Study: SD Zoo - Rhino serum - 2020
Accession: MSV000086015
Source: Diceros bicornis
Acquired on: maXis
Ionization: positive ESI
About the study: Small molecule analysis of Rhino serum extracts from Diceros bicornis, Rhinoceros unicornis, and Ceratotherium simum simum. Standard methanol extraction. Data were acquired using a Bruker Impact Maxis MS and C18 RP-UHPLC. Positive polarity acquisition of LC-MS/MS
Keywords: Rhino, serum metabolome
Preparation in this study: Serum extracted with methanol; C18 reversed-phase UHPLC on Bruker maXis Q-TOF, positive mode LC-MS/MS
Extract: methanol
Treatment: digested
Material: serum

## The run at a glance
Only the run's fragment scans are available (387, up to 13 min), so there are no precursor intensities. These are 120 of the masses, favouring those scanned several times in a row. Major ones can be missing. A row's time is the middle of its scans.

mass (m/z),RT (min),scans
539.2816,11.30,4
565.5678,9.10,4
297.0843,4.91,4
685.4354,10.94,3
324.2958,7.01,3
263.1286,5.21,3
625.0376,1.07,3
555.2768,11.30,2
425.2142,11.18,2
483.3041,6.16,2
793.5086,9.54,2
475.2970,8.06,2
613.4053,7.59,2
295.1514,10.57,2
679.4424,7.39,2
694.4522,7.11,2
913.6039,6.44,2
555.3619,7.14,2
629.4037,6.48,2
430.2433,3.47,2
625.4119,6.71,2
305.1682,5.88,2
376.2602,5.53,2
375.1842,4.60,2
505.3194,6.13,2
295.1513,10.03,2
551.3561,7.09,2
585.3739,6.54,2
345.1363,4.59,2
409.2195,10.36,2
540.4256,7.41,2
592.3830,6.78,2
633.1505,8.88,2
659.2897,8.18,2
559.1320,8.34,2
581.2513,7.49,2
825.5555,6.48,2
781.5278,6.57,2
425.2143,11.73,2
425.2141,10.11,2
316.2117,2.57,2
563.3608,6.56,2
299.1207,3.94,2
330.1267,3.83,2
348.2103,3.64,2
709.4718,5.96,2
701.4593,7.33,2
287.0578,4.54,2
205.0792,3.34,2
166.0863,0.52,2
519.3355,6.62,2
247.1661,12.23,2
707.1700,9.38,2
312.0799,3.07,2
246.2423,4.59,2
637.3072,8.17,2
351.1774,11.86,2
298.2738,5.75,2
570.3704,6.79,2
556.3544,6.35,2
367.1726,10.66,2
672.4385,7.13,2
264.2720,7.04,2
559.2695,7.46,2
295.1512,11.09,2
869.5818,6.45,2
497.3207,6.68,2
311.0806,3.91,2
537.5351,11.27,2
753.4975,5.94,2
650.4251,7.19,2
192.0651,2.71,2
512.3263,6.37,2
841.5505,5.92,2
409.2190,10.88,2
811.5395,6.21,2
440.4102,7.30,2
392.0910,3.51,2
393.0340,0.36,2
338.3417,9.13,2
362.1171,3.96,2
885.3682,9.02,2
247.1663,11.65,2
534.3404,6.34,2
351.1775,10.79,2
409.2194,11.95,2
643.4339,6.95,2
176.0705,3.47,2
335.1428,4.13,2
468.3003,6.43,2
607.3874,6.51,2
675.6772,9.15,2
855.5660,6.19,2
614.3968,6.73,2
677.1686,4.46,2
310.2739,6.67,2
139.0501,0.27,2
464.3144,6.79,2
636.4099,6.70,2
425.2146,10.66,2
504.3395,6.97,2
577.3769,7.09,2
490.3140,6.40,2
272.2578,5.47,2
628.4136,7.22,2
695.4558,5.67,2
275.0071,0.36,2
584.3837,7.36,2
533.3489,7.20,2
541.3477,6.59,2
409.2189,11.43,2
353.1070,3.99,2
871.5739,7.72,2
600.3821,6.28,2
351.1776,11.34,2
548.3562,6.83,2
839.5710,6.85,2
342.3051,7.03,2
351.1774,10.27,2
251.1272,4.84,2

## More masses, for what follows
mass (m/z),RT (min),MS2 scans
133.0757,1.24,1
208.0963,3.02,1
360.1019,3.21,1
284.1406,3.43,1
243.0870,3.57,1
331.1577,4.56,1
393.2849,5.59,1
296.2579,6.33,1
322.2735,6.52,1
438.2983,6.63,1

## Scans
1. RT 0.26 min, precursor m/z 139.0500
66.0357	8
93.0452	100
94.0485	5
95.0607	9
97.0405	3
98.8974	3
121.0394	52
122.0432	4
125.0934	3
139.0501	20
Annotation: [M+H]+, C6H6N2O2, O=C(O)C=Cc1c[nH]cn1, Urocanic acid [level 2] Regioisomers cannot be ruled out by MS2.

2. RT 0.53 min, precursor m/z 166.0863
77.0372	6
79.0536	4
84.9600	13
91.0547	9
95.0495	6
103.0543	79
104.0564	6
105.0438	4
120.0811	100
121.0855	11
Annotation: Fragments: 120.0811 C8H10N+, 103.0543 C8H7+, 91.0547 C7H7+. Phenylalanine, NC(Cc1ccccc1)C(=O)O; C9H11NO2, [M+H]+. No standard was run. (p = 0.93). Class: Carboxylic acids and derivatives.
Structure candidates for C9H11NO2 [M+H]+, most likely first:
- 93% Phenylalanine, NC(Cc1ccccc1)C(=O)O
- 7% other

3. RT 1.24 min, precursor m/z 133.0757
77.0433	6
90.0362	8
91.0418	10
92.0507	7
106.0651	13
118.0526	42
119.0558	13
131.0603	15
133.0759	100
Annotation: Losses from the precursor: HCN to 106.0651. Tentatively 5-Methylbenzimidazole, Cc1ccc2nc[nH]c2c1 (C8H8N2, [M+H]+). (p = 0.69).
Structure candidates for C8H8N2 [M+H]+, most likely first:
- 69% 5-Methylbenzimidazole, Cc1ccc2nc[nH]c2c1
- 8% 4-methyl-1H-benzimidazole, Cc1cccc2[nH]cnc12
- 23% other

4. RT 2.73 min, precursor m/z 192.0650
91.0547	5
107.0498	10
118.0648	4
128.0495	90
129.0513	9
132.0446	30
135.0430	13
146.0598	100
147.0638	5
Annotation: Neutral losses: CH2O2 (formic acid (or H2O + CO)) to 146.0598. C10H9NO3, seen as [M+H]+. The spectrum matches (2-oxo-2,3-dihydro-1H-indol-3-yl)acetic acid, O=C(O)CC1C(O)=Nc2ccccc21 (MSI level 2).

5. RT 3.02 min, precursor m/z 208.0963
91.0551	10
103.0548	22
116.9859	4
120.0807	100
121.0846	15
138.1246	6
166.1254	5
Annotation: Fragments: 120.0807 C8H10N+, 103.0548 C8H7+. Likely N-acetylphenylalanine, CC(=O)NC(Cc1ccccc1)C(=O)O (C11H13NO3, [M+H]+). (p = 0.89). Class: Carboxylic acids and derivatives.
Structure candidates for C11H13NO3 [M+H]+, most likely first:
- 89% N-acetylphenylalanine, CC(=O)NC(Cc1ccccc1)C(=O)O
- 11% other

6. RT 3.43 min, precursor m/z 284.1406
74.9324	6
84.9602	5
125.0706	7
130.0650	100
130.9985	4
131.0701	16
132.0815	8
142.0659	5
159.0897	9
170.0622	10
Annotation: Neutral formula C16H17N3O2 ([M+H]+); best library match cyclo(L-Trp-L-Pro), SMILES O=C1NC(Cc2c[nH]c3ccccc23)C(=O)N2CCCC12.

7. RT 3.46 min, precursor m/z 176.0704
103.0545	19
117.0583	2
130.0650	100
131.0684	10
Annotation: Losses from the precursor: CH2O2 to 130.0650. Assigned ions: 130.0650 C9H8N+, 103.0545 C8H7+. Likely Indole-3-acetic acid, O=C(O)Cc1c[nH]c2ccccc12 (C10H9NO2, [M+H]+). (p = 0.71).
Structure candidates for C10H9NO2 [M+H]+, most likely first:
- 71% Indole-3-acetic acid, O=C(O)Cc1c[nH]c2ccccc12
- 29% other

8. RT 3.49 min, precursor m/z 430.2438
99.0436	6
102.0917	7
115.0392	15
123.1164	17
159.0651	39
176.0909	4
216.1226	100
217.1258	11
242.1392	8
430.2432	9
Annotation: Likely COC(=O)CCC(=O)OCCN1C(C)(C)CC(OC(=O)CCC(=O)OC)CC1(C)C (C21H35NO8, [M+H]+). (p = 0.78). Class: Carboxylic acids and derivatives.
Structure candidates for C21H35NO8 [M+H]+, most likely first:
- 78% COC(=O)CCC(=O)OCCN1C(C)(C)CC(OC(=O)CCC(=O)OC)CC1(C)C
- 22% other

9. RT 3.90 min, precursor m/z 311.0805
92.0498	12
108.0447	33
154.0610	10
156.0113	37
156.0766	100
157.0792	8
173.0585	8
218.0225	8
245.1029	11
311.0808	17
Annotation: Assigned product ions: 156.0766 C6H10N3O2+, 156.0113 C6H6NO2S+, 108.0447 C6H6NO+, 92.0498 C6H6N+. Likely Sulfadimethoxine, COc1cc(NS(=O)(=O)c2ccc(N)cc2)nc(OC)n1 (C12H14N4O4S, [M+H]+). (p = 0.79). Class: Benzene and substituted derivatives.
Structure candidates for C12H14N4O4S [M+H]+, most likely first:
- 79% Sulfadimethoxine, COc1cc(NS(=O)(=O)c2ccc(N)cc2)nc(OC)n1
- 9% sulphamoprine, COc1cc(OC)nc(NS(=O)(=O)c2ccc(N)cc2)n1
- 5% Sulfadoxine, COc1ncnc(NS(=O)(=O)c2ccc(N)cc2)c1OC
- 7% other

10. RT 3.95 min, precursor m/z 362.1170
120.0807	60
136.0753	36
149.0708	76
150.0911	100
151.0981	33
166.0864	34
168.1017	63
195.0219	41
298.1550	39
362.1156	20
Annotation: Fragment formulas: 168.1017 C9H14NO2+, 150.0911 C9H12NO+, 149.0708 C8H9N2O+, 120.0807 C8H10N+. [M+H]+ of C17H19N3O4S. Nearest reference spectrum Omeprazole sulfone, COc1ccc2[nH]c(S(=O)(=O)Cc3ncc(C)c(OC)c3C)nc2c1; the fit is partial, so an isomer is as likely. Belongs to Organoheterocyclic compounds / Benzimidazoles.

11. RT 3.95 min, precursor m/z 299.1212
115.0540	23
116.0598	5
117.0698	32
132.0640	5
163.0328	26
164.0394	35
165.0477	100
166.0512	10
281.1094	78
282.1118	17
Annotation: Tentatively Cc1ccc2nc(SCC(C)(O)c3ccccc3)[nH]c2c1 (C17H18N2OS, [M+H]+). (p = 0.64). Class: Benzimidazoles.
Structure candidates for C17H18N2OS [M+H]+, most likely first:
- 64% Cc1ccc2nc(SCC(C)(O)c3ccccc3)[nH]c2c1
- 36% other

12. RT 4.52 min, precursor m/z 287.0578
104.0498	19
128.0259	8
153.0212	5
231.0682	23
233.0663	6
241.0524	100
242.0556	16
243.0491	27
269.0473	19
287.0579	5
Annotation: Oxazepam, C15H11ClN2O2, [M+H]+, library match (level 2). SMILES O=C1Nc2ccc(Cl)cc2C(c2ccccc2)=NC1O

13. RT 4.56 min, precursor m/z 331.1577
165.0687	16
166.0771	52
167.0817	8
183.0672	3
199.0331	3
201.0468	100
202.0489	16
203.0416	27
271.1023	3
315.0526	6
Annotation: Likely 2-[4-[(4-chlorophenyl)-phenylmethyl]piperazin-1-yl]ethanol, OCCN1CCN(C(c2ccccc2)c2ccc(Cl)cc2)CC1 (C19H23ClN2O, [M+H]+). (p = 0.74). Class: Benzene and substituted derivatives.
Structure candidates for C19H23ClN2O [M+H]+, most likely first:
- 74% 2-[4-[(4-chlorophenyl)-phenylmethyl]piperazin-1-yl]ethanol, OCCN1CCN(C(c2ccccc2)c2ccc(Cl)cc2)CC1
- 26% other

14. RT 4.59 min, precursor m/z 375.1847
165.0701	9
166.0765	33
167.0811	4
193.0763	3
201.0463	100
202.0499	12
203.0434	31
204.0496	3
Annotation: [M+H]+, C21H27ClN2O2, OCCOCCN1CCN(C(c2ccccc2)c2ccc(Cl)cc2)CC1, Hydroxyzine [level 2]

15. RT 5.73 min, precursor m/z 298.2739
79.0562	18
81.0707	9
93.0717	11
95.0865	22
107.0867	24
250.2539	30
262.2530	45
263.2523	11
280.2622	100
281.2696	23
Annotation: Losses from the precursor: 2 H2O to 262.2530. Tentatively the lipid SPB 18:2;O2 (C18H35NO2, [M+H]+). A better scan would help confirm this. (p = 0.65)

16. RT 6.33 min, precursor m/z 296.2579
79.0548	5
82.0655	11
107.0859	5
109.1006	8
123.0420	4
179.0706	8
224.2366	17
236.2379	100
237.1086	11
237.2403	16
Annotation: Losses from the precursor: C2H4O2 to 236.2379. Probably Cer 18:1;O2, C18H35NO3, as [M+H-H2O]+. (p = 0.84)

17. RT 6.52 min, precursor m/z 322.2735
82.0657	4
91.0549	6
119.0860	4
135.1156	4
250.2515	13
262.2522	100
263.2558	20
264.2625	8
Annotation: Losses from the precursor: C2H4O2 to 262.2522. Fragments: 262.2522 C18H32N+, 250.2515 C17H32N+. Tentatively the lipid Cer 20:2;O2 (C20H37NO3, [M+H-H2O]+). (p = 0.73)

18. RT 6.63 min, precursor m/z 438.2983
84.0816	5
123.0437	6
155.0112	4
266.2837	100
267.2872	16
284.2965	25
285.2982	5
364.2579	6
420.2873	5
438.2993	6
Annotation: Lipid LPE O-16:1 (C21H44NO6P, [M+H]+), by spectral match. Double-bond position and branching are not determined. Class: ether lysophosphatidylethanolamine.

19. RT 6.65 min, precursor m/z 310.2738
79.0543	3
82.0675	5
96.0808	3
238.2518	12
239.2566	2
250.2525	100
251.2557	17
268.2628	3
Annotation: Losses from the precursor: C2H4O2 to 250.2525. Assigned product ions: 250.2525 C17H32N+, 238.2518 C16H32N+. Probably Cer 19:1;O2, C19H37NO3, as [M+H-H2O]+. (p = 0.84)

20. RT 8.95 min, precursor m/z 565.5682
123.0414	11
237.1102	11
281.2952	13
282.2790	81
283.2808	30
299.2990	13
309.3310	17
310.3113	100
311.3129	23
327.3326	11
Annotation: Likely N-[2-(hexadecanoylamino)ethyl]octadecanamide, CCCCCCCCCCCCCCCCCC(=O)NCCNC(=O)CCCCCCCCCCCCCCC or a close isomer (C36H72N2O2, [M+H]+). (p = 0.74) Class: Fatty Acyls. A better scan would help confirm this.

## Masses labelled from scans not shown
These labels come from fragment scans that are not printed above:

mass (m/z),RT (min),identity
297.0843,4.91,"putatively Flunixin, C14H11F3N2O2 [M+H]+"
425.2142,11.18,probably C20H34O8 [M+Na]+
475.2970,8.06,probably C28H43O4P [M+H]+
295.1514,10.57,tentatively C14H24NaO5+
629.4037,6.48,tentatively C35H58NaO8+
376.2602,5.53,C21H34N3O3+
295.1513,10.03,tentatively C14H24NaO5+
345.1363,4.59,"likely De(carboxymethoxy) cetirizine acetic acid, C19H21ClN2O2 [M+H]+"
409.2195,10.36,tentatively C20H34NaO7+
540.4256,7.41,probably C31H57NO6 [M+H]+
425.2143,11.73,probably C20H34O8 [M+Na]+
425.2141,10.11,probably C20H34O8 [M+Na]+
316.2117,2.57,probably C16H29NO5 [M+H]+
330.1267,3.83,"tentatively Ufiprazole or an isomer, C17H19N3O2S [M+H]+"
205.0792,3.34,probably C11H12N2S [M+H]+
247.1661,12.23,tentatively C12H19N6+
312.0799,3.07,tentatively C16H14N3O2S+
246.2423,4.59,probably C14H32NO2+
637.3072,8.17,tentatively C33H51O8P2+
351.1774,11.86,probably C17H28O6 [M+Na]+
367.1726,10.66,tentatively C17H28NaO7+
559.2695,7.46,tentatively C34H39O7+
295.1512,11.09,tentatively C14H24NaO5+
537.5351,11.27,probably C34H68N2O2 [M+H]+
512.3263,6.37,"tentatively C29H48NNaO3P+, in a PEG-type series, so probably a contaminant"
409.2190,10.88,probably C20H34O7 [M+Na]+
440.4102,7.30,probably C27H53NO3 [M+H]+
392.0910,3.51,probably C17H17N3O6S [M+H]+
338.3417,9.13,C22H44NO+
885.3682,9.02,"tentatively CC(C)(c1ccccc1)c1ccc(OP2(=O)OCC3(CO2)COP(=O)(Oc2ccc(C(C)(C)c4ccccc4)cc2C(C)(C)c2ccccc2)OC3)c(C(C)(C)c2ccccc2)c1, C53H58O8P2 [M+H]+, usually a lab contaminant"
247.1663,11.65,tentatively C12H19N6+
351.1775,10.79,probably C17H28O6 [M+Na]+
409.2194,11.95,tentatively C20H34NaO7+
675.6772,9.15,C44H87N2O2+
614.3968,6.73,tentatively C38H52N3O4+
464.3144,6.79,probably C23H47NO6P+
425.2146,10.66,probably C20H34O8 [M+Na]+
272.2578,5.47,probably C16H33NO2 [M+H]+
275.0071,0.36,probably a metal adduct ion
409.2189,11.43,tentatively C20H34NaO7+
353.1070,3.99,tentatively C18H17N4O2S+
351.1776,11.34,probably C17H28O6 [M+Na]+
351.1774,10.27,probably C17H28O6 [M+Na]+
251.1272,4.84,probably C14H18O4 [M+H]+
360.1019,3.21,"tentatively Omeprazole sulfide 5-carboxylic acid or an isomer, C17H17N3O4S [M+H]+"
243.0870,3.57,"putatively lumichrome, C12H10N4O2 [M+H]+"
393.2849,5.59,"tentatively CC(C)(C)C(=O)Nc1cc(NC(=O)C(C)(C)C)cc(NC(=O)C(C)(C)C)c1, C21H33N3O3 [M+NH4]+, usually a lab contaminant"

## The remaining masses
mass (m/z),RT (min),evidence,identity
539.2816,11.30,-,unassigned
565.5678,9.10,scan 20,"likely N-[2-(hexadecanoylamino)ethyl]octadecanamide or an isomer, C36H72N2O2 [M+H]+, usually a lab contaminant"
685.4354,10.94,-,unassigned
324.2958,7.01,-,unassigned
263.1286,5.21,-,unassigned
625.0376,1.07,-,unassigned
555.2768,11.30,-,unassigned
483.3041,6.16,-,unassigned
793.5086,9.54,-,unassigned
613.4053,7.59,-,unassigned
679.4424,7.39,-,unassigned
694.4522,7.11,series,"likely an ethoxylated polymer, in a series 44.026 Da apart in neutral mass"
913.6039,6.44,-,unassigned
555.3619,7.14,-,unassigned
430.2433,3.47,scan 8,"likely COC(=O)CCC(=O)OCCN1C(C)(C)CC(OC(=O)CCC(=O)OC)CC1(C)C, C21H35NO8 [M+H]+, usually a lab contaminant"
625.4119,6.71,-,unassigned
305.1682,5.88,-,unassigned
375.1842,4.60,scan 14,"putatively Hydroxyzine, C21H27ClN2O2 [M+H]+"
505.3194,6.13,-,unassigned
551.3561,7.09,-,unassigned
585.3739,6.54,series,"likely an ethoxylated polymer, in a series 44.026 Da apart in neutral mass"
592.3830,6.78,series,"likely an ethoxylated polymer, in a series 44.026 Da apart in neutral mass"
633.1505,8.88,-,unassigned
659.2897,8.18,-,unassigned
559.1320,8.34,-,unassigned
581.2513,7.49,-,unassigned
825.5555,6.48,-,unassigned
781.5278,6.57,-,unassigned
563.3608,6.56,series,"likely an ethoxylated polymer, in a series 44.026 Da apart in neutral mass"
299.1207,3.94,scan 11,"tentatively Cc1ccc2nc(SCC(C)(O)c3ccccc3)[nH]c2c1, C17H18N2OS [M+H]+"
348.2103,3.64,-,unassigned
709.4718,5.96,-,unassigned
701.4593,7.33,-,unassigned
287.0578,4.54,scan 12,"putatively Oxazepam, C15H11ClN2O2 [M+H]+"
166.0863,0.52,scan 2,"Phenylalanine, C9H11NO2 [M+H]+"
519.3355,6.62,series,"likely an ethoxylated polymer, in a series 44.026 Da apart in neutral mass"
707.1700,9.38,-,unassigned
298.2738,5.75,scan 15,"tentatively SPB 18:2;O2, C18H35NO2 [M+H]+"
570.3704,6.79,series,"likely an ethoxylated polymer, in a series 44.026 Da apart in neutral mass"
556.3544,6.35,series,"likely an ethoxylated polymer, in a series 44.026 Da apart in neutral mass"
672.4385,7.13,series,"likely an ethoxylated polymer, in a series 44.026 Da apart in neutral mass"
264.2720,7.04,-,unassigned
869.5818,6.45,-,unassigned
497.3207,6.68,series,"likely an ethoxylated polymer, in a series 44.026 Da apart in neutral mass"
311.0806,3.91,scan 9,"likely Sulfadimethoxine, C12H14N4O4S [M+H]+, often an added standard"
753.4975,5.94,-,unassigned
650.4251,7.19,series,"likely an ethoxylated polymer, in a series 44.026 Da apart in neutral mass"
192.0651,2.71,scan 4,"putatively (2-oxo-2,3-dihydro-1H-indol-3-yl)acetic acid, C10H9NO3 [M+H]+"
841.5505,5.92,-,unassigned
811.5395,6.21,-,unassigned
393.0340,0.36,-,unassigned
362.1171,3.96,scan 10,"tentatively Omeprazole sulfone or an isomer, C17H19N3O4S [M+H]+"
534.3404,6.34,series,"likely an ethoxylated polymer, in a series 44.026 Da apart in neutral mass"
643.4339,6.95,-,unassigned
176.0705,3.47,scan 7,"likely Indole-3-acetic acid, C10H9NO2 [M+H]+"
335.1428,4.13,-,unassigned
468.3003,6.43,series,"likely an ethoxylated polymer, in a series 44.026 Da apart in neutral mass"
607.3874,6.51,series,"likely an ethoxylated polymer, in a series 44.026 Da apart in neutral mass"
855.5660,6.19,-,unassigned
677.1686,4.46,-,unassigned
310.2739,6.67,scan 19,"likely Cer 19:1;O2, C19H37NO3 [M+H-H2O]+"
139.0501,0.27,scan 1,"putatively Urocanic acid, C6H6N2O2 [M+H]+"
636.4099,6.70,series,"likely an ethoxylated polymer, in a series 44.026 Da apart in neutral mass"
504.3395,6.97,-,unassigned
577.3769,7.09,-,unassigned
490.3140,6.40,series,"likely an ethoxylated polymer, in a series 44.026 Da apart in neutral mass"
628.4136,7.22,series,"likely an ethoxylated polymer, in a series 44.026 Da apart in neutral mass"
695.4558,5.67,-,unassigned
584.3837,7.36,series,"likely an ethoxylated polymer, in a series 44.026 Da apart in neutral mass"
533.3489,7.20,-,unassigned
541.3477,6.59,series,"likely an ethoxylated polymer, in a series 44.026 Da apart in neutral mass"
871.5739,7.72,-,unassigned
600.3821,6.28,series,"likely an ethoxylated polymer, in a series 44.026 Da apart in neutral mass"
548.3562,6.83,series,"likely an ethoxylated polymer, in a series 44.026 Da apart in neutral mass"
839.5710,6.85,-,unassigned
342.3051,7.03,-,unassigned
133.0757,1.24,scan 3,"tentatively 5-Methylbenzimidazole, C8H8N2 [M+H]+"
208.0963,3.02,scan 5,"likely N-acetylphenylalanine, C11H13NO3 [M+H]+"
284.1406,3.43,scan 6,"putatively cyclo(L-Trp-L-Pro), C16H17N3O2 [M+H]+"
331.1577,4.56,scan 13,"likely 2-[4-[(4-chlorophenyl)-phenylmethyl]piperazin-1-yl]ethanol, C19H23ClN2O [M+H]+"
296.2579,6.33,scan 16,"likely Cer 18:1;O2, C18H35NO3 [M+H-H2O]+"
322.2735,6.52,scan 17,"tentatively Cer 20:2;O2, C20H37NO3 [M+H-H2O]+"
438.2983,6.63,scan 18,"putatively LPE O-16:1, C21H44NO6P [M+H]+"

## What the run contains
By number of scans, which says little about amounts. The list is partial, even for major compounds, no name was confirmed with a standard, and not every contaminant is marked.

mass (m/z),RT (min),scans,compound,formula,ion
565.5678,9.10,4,"likely N-[2-(hexadecanoylamino)ethyl]octadecanamide or an isomer, usually a lab contaminant",C36H72N2O2,[M+H]+
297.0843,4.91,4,putatively Flunixin,C14H11F3N2O2,[M+H]+
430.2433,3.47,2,"likely COC(=O)CCC(=O)OCCN1C(C)(C)CC(OC(=O)CCC(=O)OC)CC1(C)C, usually a lab contaminant",C21H35NO8,[M+H]+
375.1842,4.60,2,putatively Hydroxyzine,C21H27ClN2O2,[M+H]+
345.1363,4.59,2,likely De(carboxymethoxy) cetirizine acetic acid,C19H21ClN2O2,[M+H]+
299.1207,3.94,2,tentatively Cc1ccc2nc(SCC(C)(O)c3ccccc3)[nH]c2c1,C17H18N2OS,[M+H]+
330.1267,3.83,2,tentatively Ufiprazole or an isomer,C17H19N3O2S,[M+H]+
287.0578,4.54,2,putatively Oxazepam,C15H11ClN2O2,[M+H]+
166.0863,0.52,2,Phenylalanine,C9H11NO2,[M+H]+
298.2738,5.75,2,tentatively SPB 18:2;O2,C18H35NO2,[M+H]+
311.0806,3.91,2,"likely Sulfadimethoxine, often an added standard",C12H14N4O4S,[M+H]+
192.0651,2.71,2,"putatively (2-oxo-2,3-dihydro-1H-indol-3-yl)acetic acid",C10H9NO3,[M+H]+
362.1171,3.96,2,tentatively Omeprazole sulfone or an isomer,C17H19N3O4S,[M+H]+
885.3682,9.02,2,"tentatively CC(C)(c1ccccc1)c1ccc(OP2(=O)OCC3(CO2)COP(=O)(Oc2ccc(C(C)(C)c4ccccc4)cc2C(C)(C)c2ccccc2)OC3)c(C(C)(C)c2ccccc2)c1, usually a lab contaminant",C53H58O8P2,[M+H]+
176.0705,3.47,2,likely Indole-3-acetic acid,C10H9NO2,[M+H]+
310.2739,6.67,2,likely Cer 19:1;O2,C19H37NO3,[M+H-H2O]+
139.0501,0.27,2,putatively Urocanic acid,C6H6N2O2,[M+H]+
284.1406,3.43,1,putatively cyclo(L-Trp-L-Pro),C16H17N3O2,[M+H]+
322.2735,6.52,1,tentatively Cer 20:2;O2,C20H37NO3,[M+H-H2O]+
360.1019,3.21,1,tentatively Omeprazole sulfide 5-carboxylic acid or an isomer,C17H17N3O4S,[M+H]+
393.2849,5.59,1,"tentatively CC(C)(C)C(=O)Nc1cc(NC(=O)C(C)(C)C)cc(NC(=O)C(C)(C)C)c1, usually a lab contaminant",C21H33N3O3,[M+NH4]+
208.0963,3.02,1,likely N-acetylphenylalanine,C11H13NO3,[M+H]+
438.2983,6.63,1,putatively LPE O-16:1,C21H44NO6P,[M+H]+
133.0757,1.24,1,tentatively 5-Methylbenzimidazole,C8H8N2,[M+H]+
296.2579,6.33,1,likely Cer 18:1;O2,C18H35NO3,[M+H-H2O]+
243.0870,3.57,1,putatively lumichrome,C12H10N4O2,[M+H]+
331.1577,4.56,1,likely 2-[4-[(4-chlorophenyl)-phenylmethyl]piperazin-1-yl]ethanol,C19H23ClN2O,[M+H]+